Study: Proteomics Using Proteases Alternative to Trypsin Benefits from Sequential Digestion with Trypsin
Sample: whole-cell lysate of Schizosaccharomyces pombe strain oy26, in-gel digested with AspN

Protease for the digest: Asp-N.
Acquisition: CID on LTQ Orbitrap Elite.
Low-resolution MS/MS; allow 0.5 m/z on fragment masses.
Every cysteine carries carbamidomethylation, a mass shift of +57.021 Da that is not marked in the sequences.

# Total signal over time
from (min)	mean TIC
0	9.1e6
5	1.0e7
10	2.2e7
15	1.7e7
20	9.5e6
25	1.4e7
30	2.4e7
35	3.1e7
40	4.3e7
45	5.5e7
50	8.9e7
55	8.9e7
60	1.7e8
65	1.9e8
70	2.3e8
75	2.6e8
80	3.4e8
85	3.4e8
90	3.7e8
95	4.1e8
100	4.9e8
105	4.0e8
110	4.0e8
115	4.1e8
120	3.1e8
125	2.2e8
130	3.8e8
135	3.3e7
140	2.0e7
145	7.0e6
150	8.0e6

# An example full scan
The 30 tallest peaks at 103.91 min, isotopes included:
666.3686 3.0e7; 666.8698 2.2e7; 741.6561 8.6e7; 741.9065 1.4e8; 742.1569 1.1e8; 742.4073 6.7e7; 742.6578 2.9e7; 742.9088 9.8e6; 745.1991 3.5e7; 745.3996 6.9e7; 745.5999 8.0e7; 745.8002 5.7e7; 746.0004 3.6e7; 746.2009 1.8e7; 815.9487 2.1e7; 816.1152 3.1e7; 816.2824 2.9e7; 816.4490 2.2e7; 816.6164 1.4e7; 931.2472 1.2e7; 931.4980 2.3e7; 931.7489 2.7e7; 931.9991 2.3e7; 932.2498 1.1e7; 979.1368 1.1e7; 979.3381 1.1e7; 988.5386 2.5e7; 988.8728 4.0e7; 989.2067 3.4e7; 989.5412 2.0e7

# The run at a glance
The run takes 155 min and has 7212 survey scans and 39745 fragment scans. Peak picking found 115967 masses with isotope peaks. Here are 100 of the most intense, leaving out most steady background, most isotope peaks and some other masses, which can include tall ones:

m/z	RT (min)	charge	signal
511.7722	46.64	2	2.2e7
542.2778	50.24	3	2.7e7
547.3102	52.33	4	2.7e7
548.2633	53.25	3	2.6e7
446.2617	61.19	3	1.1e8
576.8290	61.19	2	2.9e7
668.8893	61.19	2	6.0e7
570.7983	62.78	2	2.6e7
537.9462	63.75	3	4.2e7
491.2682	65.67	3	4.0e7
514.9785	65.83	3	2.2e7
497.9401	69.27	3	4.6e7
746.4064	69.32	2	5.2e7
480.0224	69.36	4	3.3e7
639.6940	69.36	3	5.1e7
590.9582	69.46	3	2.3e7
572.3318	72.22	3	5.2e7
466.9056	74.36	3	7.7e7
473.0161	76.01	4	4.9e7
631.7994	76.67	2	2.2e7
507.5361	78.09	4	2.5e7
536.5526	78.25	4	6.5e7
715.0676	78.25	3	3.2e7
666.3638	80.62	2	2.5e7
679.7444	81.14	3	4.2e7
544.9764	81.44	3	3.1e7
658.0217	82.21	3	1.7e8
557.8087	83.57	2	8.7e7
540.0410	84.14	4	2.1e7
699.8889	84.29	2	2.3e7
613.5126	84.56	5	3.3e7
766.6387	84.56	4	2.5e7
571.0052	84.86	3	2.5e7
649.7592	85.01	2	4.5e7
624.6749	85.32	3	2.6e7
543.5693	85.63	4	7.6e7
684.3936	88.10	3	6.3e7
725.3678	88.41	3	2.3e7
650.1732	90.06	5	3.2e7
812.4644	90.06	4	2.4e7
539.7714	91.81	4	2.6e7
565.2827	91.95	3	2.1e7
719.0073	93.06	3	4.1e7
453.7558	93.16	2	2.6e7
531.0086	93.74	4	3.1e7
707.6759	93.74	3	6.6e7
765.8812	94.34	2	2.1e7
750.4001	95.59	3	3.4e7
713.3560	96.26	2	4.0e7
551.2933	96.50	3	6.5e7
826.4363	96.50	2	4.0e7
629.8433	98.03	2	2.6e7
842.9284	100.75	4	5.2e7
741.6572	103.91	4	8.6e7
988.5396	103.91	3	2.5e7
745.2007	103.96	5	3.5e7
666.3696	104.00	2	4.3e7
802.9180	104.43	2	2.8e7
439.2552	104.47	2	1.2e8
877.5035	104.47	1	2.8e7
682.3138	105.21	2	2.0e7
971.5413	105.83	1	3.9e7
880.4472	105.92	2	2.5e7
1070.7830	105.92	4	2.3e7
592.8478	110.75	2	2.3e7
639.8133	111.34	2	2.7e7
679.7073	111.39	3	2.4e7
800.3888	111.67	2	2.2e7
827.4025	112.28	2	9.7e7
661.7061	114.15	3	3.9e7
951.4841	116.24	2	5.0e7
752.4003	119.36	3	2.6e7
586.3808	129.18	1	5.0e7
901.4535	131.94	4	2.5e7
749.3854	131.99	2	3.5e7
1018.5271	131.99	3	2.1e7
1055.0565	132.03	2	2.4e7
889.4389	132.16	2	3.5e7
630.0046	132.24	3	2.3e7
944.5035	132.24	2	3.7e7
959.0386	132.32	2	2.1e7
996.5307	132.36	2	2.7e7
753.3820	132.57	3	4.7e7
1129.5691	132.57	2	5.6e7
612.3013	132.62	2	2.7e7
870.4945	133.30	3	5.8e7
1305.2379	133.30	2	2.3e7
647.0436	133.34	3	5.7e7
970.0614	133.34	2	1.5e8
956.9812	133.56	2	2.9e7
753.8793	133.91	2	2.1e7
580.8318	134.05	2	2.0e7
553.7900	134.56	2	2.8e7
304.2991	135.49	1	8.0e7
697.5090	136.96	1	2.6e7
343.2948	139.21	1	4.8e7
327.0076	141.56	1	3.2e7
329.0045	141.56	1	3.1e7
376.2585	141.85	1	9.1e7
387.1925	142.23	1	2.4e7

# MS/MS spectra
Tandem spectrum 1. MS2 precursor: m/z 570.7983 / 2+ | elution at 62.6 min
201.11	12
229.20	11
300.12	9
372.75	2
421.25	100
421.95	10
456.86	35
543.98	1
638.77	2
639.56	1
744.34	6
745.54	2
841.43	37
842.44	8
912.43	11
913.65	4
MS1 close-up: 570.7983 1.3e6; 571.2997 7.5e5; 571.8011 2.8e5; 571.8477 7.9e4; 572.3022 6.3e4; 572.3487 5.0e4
Interpretation: DIAPPNGESLK (90%)
Peak assignments:
- y8(2+), 421.25
- y8, 841.43
- y9(2+), 456.86
- a2, 201.11
- b2, 229.20
- y9, 912.43
- b3, 300.12
- y8 13C, 842.44
- y7, 744.34

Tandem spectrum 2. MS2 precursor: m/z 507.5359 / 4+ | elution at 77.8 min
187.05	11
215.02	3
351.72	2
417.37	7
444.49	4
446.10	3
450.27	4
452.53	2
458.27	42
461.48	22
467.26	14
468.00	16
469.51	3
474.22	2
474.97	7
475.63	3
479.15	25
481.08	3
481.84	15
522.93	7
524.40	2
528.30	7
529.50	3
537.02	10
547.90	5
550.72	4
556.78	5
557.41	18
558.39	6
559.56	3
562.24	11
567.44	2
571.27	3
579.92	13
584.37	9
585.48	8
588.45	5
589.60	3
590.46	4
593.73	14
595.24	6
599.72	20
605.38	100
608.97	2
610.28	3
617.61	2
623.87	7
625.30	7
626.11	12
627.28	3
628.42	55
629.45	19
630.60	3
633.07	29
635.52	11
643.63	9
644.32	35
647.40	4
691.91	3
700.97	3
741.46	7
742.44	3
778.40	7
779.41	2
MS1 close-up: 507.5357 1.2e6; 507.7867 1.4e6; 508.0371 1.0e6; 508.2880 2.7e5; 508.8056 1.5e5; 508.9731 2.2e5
Interpretation: DVYRLMHENKIAGRIVL (99%)
Peak assignments:
- y15(3+), 605.38
- y6, 628.42
- b7(2+), 458.27
- b16(3+), 633.07
- y6 13C, 629.45
- y5, 557.41
- b11(3+), 467.26
- b9(2+), 579.92
- b14(3+), 562.24
- a2, 187.05
- b10(2+), 643.63
- y7, 741.46
- b6, 778.40
- y5 13C, 558.39
- b5, 647.40
- y7 13C, 742.44
- b2, 215.02
- b6 13C, 779.41

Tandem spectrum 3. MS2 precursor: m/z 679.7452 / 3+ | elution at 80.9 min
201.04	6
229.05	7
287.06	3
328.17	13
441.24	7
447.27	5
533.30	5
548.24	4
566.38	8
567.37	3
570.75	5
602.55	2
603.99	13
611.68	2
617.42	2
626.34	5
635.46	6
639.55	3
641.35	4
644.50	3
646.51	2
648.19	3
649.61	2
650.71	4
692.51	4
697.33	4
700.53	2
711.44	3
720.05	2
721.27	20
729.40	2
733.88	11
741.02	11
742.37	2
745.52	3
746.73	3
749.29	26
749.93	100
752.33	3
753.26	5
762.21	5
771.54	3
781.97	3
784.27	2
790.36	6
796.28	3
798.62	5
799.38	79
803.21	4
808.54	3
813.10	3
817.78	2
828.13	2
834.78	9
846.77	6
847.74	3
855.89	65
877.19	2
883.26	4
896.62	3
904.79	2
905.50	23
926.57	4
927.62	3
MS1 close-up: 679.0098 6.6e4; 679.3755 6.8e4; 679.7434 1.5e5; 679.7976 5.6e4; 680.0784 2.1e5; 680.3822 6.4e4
Interpretation: DIVLVGGSTRIPKVQRLVS (99%)
Peak assignments:
- y14(2+), 749.93
- y15(2+), 799.38
- y16(2+), 855.89
- y17(2+), 905.50
- y13(2+), 721.27
- b3, 328.17
- y17(3+), 603.99
- b4, 441.24
- b2, 229.05
- a2, 201.04
- y8, 926.57
- y12(2+), 692.51
- y8 13C, 927.62

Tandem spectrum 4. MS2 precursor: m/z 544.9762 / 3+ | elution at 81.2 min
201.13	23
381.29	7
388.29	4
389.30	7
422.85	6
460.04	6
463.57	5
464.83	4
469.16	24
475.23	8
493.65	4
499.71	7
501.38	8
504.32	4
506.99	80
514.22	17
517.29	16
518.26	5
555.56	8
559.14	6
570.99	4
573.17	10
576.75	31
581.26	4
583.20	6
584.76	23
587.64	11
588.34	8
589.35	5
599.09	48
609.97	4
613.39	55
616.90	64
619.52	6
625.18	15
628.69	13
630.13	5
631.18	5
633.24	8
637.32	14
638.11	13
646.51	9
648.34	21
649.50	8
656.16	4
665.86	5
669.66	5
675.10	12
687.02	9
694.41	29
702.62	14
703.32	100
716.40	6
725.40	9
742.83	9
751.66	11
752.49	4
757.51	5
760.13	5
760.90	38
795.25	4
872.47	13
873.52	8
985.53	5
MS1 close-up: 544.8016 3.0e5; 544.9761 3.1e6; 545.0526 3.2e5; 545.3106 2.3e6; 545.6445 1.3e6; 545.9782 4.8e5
Interpretation: DLPRVSGFLMKKEL (99%)
Peak assignments:
- y12(2+), 703.32
- y13(3+), 506.99
- y10(2+), 576.75
- y12(3+), 469.16
- a2, 201.13
- y5, 648.34
- y4, 517.29
- b8, 872.47
- b13(2+), 751.66
- b12(2+), 687.02
- b7, 725.40
- y5 13C, 649.50
- b8 13C, 873.52
- y3, 389.30
- y6(2+), 381.29
- y4 13C, 518.26
- b9, 985.53
- b5, 581.26

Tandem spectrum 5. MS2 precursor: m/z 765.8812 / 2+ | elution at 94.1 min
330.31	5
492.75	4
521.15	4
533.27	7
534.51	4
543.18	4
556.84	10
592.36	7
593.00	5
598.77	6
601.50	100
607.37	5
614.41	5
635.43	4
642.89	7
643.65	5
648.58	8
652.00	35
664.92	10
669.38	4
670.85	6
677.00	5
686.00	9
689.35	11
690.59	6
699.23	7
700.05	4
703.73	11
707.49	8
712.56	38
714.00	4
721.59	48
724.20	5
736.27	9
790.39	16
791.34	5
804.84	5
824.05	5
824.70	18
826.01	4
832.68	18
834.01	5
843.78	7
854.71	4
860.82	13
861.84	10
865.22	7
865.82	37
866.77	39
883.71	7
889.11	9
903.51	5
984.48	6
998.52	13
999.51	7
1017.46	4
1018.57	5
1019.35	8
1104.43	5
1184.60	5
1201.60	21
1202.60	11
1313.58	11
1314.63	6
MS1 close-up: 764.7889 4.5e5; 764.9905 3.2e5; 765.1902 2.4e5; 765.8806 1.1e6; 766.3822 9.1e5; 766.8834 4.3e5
Interpretation: DLTPSNLTRWEGAA (99%)
Peak assignments:
- y11(2+), 601.50
- b13(2+), 721.59
- b13-H2O(2+), 712.56
- y12(2+), 652.00
- y11, 1201.60
- y7, 790.39
- b9, 998.52
- y6, 689.35
- y11 13C, 1202.60
- b11, 1313.58
- b12(2+), 686.00
- y5, 533.27
- b11 13C, 1314.63
- y8, 903.51
- b3, 330.31
- y7 13C, 791.34
- y9, 1017.46

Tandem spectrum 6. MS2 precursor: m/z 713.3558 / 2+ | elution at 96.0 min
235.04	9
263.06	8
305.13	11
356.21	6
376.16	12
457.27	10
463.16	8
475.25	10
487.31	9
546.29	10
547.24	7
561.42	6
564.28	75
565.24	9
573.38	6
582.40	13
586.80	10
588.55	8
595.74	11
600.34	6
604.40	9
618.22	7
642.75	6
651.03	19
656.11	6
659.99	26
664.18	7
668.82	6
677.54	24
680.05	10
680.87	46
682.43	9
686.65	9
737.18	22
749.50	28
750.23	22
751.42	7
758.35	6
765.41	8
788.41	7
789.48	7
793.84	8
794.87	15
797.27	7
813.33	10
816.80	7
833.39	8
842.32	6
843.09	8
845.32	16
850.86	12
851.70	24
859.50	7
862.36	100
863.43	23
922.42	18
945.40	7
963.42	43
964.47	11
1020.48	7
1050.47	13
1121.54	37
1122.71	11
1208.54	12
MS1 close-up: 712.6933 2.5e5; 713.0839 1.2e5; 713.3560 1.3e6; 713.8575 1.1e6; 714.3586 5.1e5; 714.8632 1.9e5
Interpretation: DFIKNMITGTSQA (99%)
Peak assignments:
- b7, 862.36
- y6, 564.28
- b8, 963.42
- b10, 1121.54
- b7 13C, 863.43
- y9, 922.42
- b7-NH3, 845.32
- y10, 1050.47
- y11(2+), 582.40
- b3, 376.16
- b11, 1208.54
- b8 13C, 964.47
- y3, 305.13
- b10 13C, 1122.71
- y6-H2O, 546.29
- a2, 235.04
- y6 13C, 565.24
- b4-NH3, 487.31
- y5, 463.16
- b2, 263.06
- b8-H2O, 945.40
- b9, 1020.48
- b5, 618.22
- b5-H2O, 600.34
- y11-H2O(2+), 573.38
- b12(2+), 668.82

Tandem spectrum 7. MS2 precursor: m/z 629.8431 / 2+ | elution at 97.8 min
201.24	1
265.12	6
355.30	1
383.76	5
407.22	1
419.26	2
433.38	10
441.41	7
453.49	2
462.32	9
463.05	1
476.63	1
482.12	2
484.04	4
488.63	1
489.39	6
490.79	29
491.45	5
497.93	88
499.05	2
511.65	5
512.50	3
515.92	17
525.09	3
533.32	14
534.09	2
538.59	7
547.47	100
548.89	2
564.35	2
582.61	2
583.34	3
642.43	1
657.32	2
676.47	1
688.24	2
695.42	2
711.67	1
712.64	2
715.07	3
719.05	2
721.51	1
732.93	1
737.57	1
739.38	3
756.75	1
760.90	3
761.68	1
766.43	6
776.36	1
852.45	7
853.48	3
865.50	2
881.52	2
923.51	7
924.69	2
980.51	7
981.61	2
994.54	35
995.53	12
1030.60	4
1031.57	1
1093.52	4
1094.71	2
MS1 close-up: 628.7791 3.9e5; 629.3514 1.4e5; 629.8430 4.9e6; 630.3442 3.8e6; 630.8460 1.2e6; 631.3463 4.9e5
Interpretation: DIPREQIAAVF (99%)
Peak assignments:
- b10(2+), 547.47
- b9(2+), 497.93
- b9, 994.54
- y9(2+), 515.92
- b9 13C, 995.53
- b8(2+), 462.32
- b7, 852.45
- b8, 923.51
- y2, 265.12
- y9, 1030.60
- b10, 1093.52
- a5, 583.34
- b6, 739.38
- b7 13C, 853.48
- b10 13C, 1094.71
- b8 13C, 924.69
- y4, 407.22
- y9 13C, 1031.57

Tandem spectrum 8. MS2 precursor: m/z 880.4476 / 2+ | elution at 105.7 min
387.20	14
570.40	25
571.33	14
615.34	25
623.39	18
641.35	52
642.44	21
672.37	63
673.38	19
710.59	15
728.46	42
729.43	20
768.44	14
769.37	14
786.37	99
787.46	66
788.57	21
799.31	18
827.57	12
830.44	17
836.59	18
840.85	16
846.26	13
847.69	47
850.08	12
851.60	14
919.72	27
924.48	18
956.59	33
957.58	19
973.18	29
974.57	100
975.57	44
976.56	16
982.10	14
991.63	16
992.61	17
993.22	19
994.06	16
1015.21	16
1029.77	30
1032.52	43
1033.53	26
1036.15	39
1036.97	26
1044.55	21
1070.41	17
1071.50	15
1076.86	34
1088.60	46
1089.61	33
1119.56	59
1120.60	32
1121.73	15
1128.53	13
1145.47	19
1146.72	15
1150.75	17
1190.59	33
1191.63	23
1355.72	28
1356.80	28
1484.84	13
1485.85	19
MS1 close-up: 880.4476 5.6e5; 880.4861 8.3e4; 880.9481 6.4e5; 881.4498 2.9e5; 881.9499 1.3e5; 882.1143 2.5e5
Interpretation: DAAKALASFVNGPIEEQ (99%)
Peak assignments:
- b10, 974.57
- y7, 786.37
- y7 13C, 787.46
- y6, 672.37
- y10, 1119.56
- b7, 641.35
- b11, 1088.60
- b10 13C, 975.57
- y9, 1032.52
- b8, 728.46
- b10-H2O, 956.59
- y11, 1190.59
- b11 13C, 1089.61
- y10 13C, 1120.60
- b14, 1355.72
- y9 13C, 1033.53
- y5, 615.34
- b6, 570.40
- y11 13C, 1191.63
- b7 13C, 642.44
- b8 13C, 729.43
- y6 13C, 673.38
- b10-H2O 13C, 957.58
- b7-H2O, 623.39
- y3-H2O, 387.20
- b15, 1484.84
- b12-NH3, 1128.53

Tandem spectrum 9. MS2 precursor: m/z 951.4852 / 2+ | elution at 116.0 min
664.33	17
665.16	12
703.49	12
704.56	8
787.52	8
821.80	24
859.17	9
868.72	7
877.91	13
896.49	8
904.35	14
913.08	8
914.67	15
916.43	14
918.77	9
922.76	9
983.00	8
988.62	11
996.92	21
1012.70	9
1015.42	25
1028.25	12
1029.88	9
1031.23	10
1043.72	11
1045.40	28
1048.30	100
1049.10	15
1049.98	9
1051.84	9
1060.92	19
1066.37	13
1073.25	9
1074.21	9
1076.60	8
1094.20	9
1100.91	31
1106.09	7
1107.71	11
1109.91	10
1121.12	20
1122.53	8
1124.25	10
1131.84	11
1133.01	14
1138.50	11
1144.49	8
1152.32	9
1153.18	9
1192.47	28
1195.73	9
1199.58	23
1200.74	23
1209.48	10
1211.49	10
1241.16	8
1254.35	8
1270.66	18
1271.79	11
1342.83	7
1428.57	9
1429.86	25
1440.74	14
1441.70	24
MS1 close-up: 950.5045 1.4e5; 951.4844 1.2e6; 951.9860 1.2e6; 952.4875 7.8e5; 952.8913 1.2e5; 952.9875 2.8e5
Interpretation: (+42.01)-SSSAVSPKQWVAGLNSEL (90%)
Peak assignments:
- b10, 1100.91
- b11, 1199.58
- b12, 1270.66
- b9, 914.67
- b14, 1440.74
- y7, 703.49
- y9, 988.62
- b12 13C, 1271.79
- b9-H2O, 896.49

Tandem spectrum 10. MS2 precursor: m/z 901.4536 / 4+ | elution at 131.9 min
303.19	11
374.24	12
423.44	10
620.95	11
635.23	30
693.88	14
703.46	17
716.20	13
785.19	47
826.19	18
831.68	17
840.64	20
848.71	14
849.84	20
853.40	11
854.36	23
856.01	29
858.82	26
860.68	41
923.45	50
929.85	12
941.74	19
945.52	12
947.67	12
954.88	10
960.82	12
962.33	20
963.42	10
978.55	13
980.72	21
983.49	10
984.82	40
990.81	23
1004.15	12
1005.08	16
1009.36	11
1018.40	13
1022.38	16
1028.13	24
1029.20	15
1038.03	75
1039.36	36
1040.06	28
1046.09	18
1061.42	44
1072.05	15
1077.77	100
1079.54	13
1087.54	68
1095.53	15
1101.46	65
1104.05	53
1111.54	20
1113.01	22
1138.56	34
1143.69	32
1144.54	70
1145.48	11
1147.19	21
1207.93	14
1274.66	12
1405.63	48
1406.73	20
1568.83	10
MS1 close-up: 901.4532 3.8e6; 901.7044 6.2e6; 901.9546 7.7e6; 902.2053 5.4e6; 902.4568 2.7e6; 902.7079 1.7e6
Interpretation: (+42.01)-MEANFQQAVKKLVNDFEYPTESLREAVKEF (99%)
Peak assignments:
- y15(2+), 923.45
- y12, 1405.63
- y13(2+), 785.19
- b9, 1061.42
- y26(3+), 1039.36
- y19(2+), 1143.69
- b5, 635.23
- b26(3+), 1028.13
- y16(2+), 980.72
- y12 13C, 1406.73
- b8, 962.33
- y12(2+), 703.46
- b12(2+), 716.20
- b17(2+), 1018.40
- b3, 374.24
- y24(3+), 947.67
- b2, 303.19
- b8 13C, 963.42
- y13, 1568.83

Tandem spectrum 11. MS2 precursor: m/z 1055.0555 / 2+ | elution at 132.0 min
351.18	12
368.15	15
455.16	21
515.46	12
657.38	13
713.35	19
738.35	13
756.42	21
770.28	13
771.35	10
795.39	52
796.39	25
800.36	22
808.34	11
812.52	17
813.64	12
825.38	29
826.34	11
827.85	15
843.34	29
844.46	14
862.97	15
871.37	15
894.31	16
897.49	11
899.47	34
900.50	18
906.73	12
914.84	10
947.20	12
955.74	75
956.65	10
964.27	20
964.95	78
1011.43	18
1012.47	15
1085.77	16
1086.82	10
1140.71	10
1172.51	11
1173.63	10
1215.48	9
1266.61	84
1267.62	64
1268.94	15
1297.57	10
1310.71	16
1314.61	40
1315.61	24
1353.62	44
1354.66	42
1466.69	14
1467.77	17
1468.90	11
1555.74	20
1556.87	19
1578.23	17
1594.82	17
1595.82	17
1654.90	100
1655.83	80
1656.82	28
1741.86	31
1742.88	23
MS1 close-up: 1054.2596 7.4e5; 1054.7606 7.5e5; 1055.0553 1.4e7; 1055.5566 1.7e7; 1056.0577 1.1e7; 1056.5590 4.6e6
Interpretation: DASAGIQLSPQFVKLVSWY (99%)
Peak assignments:
- b16, 1654.90
- y10, 1266.61
- b16 13C, 1655.83
- b18(2+), 964.95
- y10 13C, 1267.62
- y6, 795.39
- y11, 1353.62
- y11 13C, 1354.66
- b13, 1314.61
- b17, 1741.86
- b9, 843.34
- b9-H2O, 825.38
- y6 13C, 796.39
- b13 13C, 1315.61
- b17 13C, 1742.88
- y3, 455.16
- b8, 756.42
- b15, 1555.74
- b15 13C, 1556.87
- y13 13C, 1595.82
- y13, 1594.82
- y7, 894.31
- b16(2+), 827.85
- y2, 368.15
- y12, 1466.69
- b9 13C, 844.46
- b8-H2O, 738.35
- b13-NH3, 1297.57
- b12, 1215.48

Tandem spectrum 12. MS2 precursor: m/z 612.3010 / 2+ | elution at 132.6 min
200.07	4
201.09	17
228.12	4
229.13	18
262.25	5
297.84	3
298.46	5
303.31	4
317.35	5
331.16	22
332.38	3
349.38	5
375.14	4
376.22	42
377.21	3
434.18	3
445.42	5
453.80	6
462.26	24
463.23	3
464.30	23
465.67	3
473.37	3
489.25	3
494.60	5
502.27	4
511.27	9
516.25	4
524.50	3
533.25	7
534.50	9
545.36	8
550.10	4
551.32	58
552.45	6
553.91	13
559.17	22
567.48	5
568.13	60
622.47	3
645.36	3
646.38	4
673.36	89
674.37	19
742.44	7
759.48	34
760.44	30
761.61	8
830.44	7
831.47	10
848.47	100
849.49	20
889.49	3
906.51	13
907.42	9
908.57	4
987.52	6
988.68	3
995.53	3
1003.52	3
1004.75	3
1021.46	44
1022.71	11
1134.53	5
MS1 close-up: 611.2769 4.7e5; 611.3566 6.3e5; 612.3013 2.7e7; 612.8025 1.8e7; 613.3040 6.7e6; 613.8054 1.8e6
Interpretation: DLFPEASFNLA (99%)
Peak assignments:
- y8, 848.47
- b6, 673.36
- y5, 551.32
- b9, 1021.46
- b3, 376.22
- b7, 760.44
- y4, 464.30
- y8 13C, 849.49
- b6 13C, 674.37
- b2, 229.13
- a2, 201.09
- y8-NH3, 831.47
- b7 13C, 761.61
- y8-H2O, 830.44
- y5-H2O, 533.25
- b7-H2O, 742.44
- y5 13C, 552.45
- y3, 317.35
- b10, 1134.53
- b4, 473.37
- y9, 995.53
- b3 13C, 377.21
- a6, 645.36
- b9-H2O, 1003.52
- b8-H2O, 889.49
- y6, 622.47

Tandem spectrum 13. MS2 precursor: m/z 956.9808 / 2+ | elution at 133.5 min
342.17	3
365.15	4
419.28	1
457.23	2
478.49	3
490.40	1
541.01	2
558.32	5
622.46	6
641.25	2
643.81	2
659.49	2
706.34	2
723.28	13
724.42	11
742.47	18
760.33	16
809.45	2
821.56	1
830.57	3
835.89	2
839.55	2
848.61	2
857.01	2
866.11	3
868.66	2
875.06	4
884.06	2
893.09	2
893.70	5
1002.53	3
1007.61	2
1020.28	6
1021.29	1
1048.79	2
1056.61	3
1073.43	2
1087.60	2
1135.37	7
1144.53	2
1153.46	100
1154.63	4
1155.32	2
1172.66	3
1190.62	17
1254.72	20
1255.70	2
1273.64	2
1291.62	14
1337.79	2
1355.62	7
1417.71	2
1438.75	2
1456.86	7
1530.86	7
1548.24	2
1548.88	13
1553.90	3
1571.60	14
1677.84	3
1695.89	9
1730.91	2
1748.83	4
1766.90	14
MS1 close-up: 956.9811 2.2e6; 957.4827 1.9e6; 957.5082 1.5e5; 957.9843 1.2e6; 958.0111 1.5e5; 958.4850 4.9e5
Interpretation: DLIDTTTPYGLTGSIFAQ (99%)
Peak assignments:
- y11, 1153.46
- y12, 1254.72
- b7-H2O, 742.47
- b11, 1190.62
- b7, 760.33
- b12, 1291.62
- y15, 1571.60
- b17, 1766.90
- b15, 1548.88
- y7, 723.28
- b16, 1695.89
- b15-H2O, 1530.86
- y13, 1355.62
- y14, 1456.86
- y6, 622.46
- b5, 558.32
- y3, 365.15
- y11 13C, 1154.63
- b17-H2O, 1748.83
- b16-H2O, 1677.84
- b9-H2O, 1002.53
- b3, 342.17
- b11-H2O, 1172.66
- y10, 1056.61
- y4, 478.49
- y15-H2O, 1553.90
- y14-H2O, 1438.75
- b6-H2O, 641.25
- b6, 659.49
- y12 13C, 1255.70
- b14-H2O, 1417.71
- b12-H2O, 1273.64

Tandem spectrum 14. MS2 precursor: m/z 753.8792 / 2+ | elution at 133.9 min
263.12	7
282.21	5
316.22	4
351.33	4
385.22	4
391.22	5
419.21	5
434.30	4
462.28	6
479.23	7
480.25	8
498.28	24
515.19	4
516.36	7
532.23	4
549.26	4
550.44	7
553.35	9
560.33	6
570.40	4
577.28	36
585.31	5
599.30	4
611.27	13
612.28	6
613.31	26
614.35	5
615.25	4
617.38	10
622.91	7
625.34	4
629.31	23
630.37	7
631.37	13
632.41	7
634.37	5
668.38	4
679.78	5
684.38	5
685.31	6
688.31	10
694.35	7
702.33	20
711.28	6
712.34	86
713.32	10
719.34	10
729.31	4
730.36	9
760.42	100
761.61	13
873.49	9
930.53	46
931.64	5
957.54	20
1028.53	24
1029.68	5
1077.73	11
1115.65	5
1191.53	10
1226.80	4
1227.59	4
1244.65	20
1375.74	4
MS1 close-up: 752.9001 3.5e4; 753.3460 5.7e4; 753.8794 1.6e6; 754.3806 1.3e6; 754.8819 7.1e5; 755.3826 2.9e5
Interpretation: DVTNFGIPLASEML (99%)
Peak assignments:
- y7, 760.42
- y9, 930.53
- b5, 577.28
- b10, 1028.53
- b12, 1244.65
- b9, 957.54
- y7 13C, 761.61
- y10, 1077.73
- y11, 1191.53
- b6-NH3, 617.38
- b7-NH3, 730.36
- y8, 873.49
- y4, 479.23
- y2, 263.12
- b5-NH3, 560.33
- b6, 634.37
- b11, 1115.65
- b10 13C, 1029.68
- y9 13C, 931.64
- b12-NH3, 1227.59
- y5-H2O, 532.23
- b7-H2O, 729.31
- a5, 549.26
- b3, 316.22
- b13, 1375.74

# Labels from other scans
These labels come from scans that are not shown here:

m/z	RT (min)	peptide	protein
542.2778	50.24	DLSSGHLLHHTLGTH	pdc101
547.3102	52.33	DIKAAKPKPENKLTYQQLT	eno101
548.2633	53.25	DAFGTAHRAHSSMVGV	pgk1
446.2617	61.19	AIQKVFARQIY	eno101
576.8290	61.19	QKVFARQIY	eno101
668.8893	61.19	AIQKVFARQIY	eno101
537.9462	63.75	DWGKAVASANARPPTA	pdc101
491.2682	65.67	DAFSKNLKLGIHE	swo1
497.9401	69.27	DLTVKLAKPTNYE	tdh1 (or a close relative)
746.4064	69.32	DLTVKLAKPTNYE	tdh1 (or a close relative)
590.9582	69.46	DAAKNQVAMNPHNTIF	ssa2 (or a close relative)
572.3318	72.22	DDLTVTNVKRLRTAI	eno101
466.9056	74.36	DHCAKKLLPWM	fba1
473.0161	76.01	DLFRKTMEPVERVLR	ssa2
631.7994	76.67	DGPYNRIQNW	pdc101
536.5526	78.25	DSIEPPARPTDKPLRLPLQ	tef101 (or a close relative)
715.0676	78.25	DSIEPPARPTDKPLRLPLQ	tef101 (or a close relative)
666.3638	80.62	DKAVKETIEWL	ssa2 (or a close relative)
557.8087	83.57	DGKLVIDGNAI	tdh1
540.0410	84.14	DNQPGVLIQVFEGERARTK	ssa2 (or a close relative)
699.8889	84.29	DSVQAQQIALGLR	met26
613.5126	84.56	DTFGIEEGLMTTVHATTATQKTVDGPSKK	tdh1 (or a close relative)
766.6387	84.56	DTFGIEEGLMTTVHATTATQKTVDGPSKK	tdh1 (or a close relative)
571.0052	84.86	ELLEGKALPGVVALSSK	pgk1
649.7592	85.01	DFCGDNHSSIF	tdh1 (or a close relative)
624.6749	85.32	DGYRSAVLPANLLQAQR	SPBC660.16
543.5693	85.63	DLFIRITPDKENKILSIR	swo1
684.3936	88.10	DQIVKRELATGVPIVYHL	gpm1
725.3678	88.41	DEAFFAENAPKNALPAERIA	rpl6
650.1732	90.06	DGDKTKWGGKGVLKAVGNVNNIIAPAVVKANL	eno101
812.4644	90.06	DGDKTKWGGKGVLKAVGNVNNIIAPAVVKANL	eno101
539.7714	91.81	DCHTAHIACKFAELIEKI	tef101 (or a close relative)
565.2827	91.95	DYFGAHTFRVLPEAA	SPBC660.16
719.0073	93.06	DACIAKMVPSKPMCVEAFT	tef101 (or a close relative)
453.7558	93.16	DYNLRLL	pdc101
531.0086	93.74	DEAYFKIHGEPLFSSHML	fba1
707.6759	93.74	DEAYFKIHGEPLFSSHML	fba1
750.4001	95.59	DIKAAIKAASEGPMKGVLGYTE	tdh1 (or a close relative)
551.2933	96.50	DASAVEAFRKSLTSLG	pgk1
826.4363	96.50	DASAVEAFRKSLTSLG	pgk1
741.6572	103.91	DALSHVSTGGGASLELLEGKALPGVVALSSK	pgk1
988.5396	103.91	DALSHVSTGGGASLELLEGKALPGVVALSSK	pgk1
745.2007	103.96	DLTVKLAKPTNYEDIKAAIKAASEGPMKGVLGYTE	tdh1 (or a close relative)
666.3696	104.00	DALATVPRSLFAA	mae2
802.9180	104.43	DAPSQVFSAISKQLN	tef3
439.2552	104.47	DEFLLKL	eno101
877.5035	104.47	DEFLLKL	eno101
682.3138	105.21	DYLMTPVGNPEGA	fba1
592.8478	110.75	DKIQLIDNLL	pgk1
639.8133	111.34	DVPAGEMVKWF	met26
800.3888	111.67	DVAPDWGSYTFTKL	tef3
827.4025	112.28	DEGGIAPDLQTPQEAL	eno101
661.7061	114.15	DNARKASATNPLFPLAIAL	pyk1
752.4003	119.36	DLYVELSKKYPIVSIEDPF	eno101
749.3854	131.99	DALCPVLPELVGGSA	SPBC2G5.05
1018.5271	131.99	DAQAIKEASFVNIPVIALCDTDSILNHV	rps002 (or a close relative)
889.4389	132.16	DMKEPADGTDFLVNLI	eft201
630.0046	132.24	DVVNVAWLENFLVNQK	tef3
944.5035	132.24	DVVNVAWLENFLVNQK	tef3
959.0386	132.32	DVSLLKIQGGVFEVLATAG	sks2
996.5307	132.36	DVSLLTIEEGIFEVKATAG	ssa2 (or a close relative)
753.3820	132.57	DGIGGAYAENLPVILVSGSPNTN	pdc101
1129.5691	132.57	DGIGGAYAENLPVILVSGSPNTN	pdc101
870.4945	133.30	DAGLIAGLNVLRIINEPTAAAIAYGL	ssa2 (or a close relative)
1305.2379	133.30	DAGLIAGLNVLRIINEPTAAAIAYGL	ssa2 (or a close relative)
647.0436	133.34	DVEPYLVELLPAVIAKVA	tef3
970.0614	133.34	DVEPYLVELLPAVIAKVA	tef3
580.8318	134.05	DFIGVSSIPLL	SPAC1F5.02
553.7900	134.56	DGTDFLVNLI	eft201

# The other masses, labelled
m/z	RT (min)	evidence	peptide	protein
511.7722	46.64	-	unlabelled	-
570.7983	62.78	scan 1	DIAPPNGESLK	gpm1
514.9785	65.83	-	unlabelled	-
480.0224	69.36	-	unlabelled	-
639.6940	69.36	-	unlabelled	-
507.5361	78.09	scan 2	DVYRLMHENKIAGRIVL	adh1
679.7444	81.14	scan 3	DIVLVGGSTRIPKVQRLVS	sks2
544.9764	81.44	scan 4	DLPRVSGFLMKKEL	pgk1
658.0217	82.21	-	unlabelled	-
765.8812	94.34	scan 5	DLTPSNLTRWEGAA	SPBC2G5.05
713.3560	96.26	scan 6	DFIKNMITGTSQA	tef101 (or a close relative)
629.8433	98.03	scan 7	DIPREQIAAVF	gpd1
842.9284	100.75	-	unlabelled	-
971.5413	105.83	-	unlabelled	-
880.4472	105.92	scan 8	DAAKALASFVNGPIEEQ	tef3
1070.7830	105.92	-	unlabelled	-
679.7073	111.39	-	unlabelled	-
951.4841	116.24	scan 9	(+42.01)-SSSAVSPKQWVAGLNSEL	pyk1
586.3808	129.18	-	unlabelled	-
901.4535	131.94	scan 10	(+42.01)-MEANFQQAVKKLVNDFEYPTESLREAVKEF	hxk2
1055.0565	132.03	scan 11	DASAGIQLSPQFVKLVSWY	tdh1 (or a close relative)
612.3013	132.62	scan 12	DLFPEASFNLA	rpl1001 (or a close relative)
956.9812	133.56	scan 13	DLIDTTTPYGLTGSIFAQ	SPBC24C6.04
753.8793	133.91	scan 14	DVTNFGIPLASEML	aro4
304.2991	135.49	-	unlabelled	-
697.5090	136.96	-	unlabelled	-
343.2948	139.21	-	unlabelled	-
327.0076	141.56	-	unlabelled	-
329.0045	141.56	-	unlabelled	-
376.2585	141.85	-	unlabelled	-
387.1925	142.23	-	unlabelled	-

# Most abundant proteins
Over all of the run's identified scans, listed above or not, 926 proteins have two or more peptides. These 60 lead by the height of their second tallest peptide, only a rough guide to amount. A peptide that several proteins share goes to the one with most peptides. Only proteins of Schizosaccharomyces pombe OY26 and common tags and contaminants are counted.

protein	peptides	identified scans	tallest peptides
Enolase 1-1 (eno101, P40370)	69	206	1.2e8 1.1e8 9.7e7
Fructose-bisphosphate aldolase (fba1, P36580)	33	79	7.7e7 6.6e7 2.0e7
Phosphoglycerate kinase (pgk1, O60101)	58	137	8.6e7 6.5e7 3.1e7
Glyceraldehyde-3-phosphate dehydrogenase 1 (tdh1, P78958)	76	151	8.7e7 5.2e7 4.5e7
Probable heat shock protein ssa2 (ssa2, O59855)	67	146	5.8e7 4.9e7 2.7e7
Ribosome-associated molecular chaperone sks2 (sks2, Q10284)	56	93	8.2e7 4.2e7 2.1e7
Probable pyruvate decarboxylase Pdc101 (pdc101, Q92345)	27	76	5.6e7 4.2e7 2.7e7
Elongation factor 1-alpha-A (tef101, P0CT53)	54	127	6.0e7 4.1e7 4.0e7
Heat shock protein 90 homolog (swo1, P41887)	54	111	7.6e7 4.0e7 1.7e7
Pyruvate kinase (pyk1, Q10208)	42	80	5.0e7 3.9e7 1.9e7
Elongation factor 3 (tef3, O94489)	38	68	1.5e8 3.7e7 2.8e7
Elongation factor 2 (eft201, O14460)	46	70	3.5e7 2.8e7 1.8e7
Phosphoglycerate mutase (gpm1, P36623)	22	57	6.3e7 2.6e7 1.4e7
Probable 5-methyltetrahydropteroyltriglutamate--homocysteine methyltransferase (met26, Q9UT19)	52	102	2.7e7 2.3e7 1.7e7
6-phosphogluconate dehydrogenase, decarboxylating (SPBC660.16, P78812)	31	66	2.6e7 2.1e7 1.0e7
Probable transketolase (SPBC2G5.05, Q9URM2)	24	41	3.5e7 2.1e7 1.2e7
NAD-dependent malic enzyme (mae2, P40375)	53	96	4.3e7 2.0e7 1.9e7
Glycerol-3-phosphate dehydrogenase [NAD(+)] 1 (gpd1, P21696)	16	34	2.6e7 1.9e7 1.1e7
Alcohol dehydrogenase (adh1, P00332)	18	39	2.5e7 1.4e7 3.4e6
ATP-dependent 6-phosphofructokinase (pfk1, O42938)	49	78	1.4e7 1.2e7 1.0e7
Elongation factor 1-gamma (tef3, P40921)	20	29	2.2e7 1.1e7 9.6e6
Large ribosomal subunit protein uL4A (rpl402, P35679)	9	14	1.3e7 1.1e7 4.7e6
Plasma membrane ATPase 1 (pma1, P09627)	45	74	1.4e7 1.0e7 8.7e6
Iron-sulfur cluster biogenesis chaperone, mitochondrial (ssc1, P22774)	50	71	1.2e7 1.0e7 6.3e6
Small ribosomal subunit protein eS1B (rps102, O94438)	20	37	1.3e7 8.7e6 2.7e6
Probable delta-1-pyrroline-5-carboxylate dehydrogenase (SPBC24C6.04, O74766)	19	35	2.9e7 8.7e6 8.1e6
Large ribosomal subunit protein eL6 (rpl6, P79071)	9	19	2.3e7 8.6e6 2.3e6
Elongation factor 1-beta (tef5, O74173)	17	30	1.9e7 8.4e6 5.9e6
Peptidyl-prolyl cis-trans isomerase (ppi1, P18253)	10	21	1.8e7 8.2e6 2.7e6
Heat shock protein 60, mitochondrial (hsp60, Q09864)	39	63	8.2e6 8.1e6 3.7e6
Triosephosphate isomerase (tpi1, P07669)	8	24	9.5e6 8.0e6 6.4e6
Small ribosomal subunit protein uS2B (rps002, Q9P546)	14	16	2.1e7 7.5e6 6.1e6
Small ribosomal subunit protein eS12A (rps1201, O14062)	9	13	1.1e7 7.5e6 5.1e6
Endoplasmic reticulum chaperone BiP (bip1, P36604)	33	46	1.0e7 7.4e6 6.3e6
Glucose-6-phosphate isomerase (pgi1, P78917)	22	43	1.1e7 7.4e6 6.0e6
Large ribosomal subunit protein uL10 (rpp0, O74864)	11	20	1.7e7 7.2e6 4.2e6
Small ribosomal subunit protein uS5 (rps2, O74892)	3	5	8.3e6 7.0e6 2.7e5
Sulfite reductase [NADPH] subunit beta (sir1, Q1K9C2)	38	59	8.1e6 6.9e6 4.8e6
Uncharacterized hydrolase C25B8.12c (SPAC25B8.12c, Q9UTA6)	13	25	7.1e6 6.9e6 5.5e6
Large ribosomal subunit protein uL30C (rpl701, O60143)	9	18	8.6e6 6.8e6 2.2e6
Lysophospholipase 1 (plb1, P78854)	13	16	1.1e7 6.7e6 5.1e6
Small ribosomal subunit protein eS7 (rps7, Q10101)	9	16	1.2e7 6.6e6 6.1e6
Adenosylhomocysteinase (pi047, O13639)	16	26	8.1e6 6.5e6 6.3e6
Peroxiredoxin tpx1 (tpx1, O74887)	17	28	1.7e7 6.4e6 6.4e6
Probable ketol-acid reductoisomerase, mitochondrial (ilv5, P78827)	22	39	1.2e7 6.3e6 4.8e6
Polyadenylate-binding protein, cytoplasmic and nuclear (pab1, P31209)	20	30	1.7e7 6.1e6 3.0e6
Probable asparagine synthetase [glutamine-hydrolyzing] (asn1, P78753)	27	41	6.9e6 6.0e6 5.2e6
Isoleucine--tRNA ligase, cytoplasmic (irs1, O13651)	21	28	1.5e7 6.0e6 9.3e5
Bifunctional purine biosynthesis protein ade10 (ade10, O74928)	19	29	8.0e6 5.9e6 4.0e6
Acid phosphatase (pho1, P08091)	12	20	1.8e7 5.9e6 2.5e6
Inosine-5'-monophosphate dehydrogenase (gua1, O14344)	14	19	1.6e7 5.7e6 3.1e6
Checkpoint signal transducer rad24 (rad24, P42656)	13	17	1.3e7 5.6e6 1.1e6
Fatty acid synthase subunit beta (fas1, Q9UUG0)	48	77	7.4e6 5.5e6 4.1e6
Heat shock protein 70 homolog C57A7.12 (SPAC57A7.12, P87142)	17	24	7.6e6 5.4e6 3.4e6
Large ribosomal subunit protein uL16A (rpl1001, Q09127) (or a close relative)	9	13	2.7e7 5.4e6 1.0e6
Multifunctional protein ura1 (ura1, Q09794)	67	93	1.0e7 5.2e6 4.1e6
Hexokinase-1 (hxk1, Q09756)	23	36	5.8e6 5.2e6 2.2e6
Phospho-2-dehydro-3-deoxyheptonate aldolase, tyrosine-inhibited (aro4, Q9UT09)	23	39	2.1e7 5.0e6 4.9e6
Actin (act1, P10989)	24	46	2.0e7 4.8e6 4.6e6
Probable UTP--glucose-1-phosphate uridylyltransferase (fyu1, P78811)	25	39	6.8e6 4.8e6 4.2e6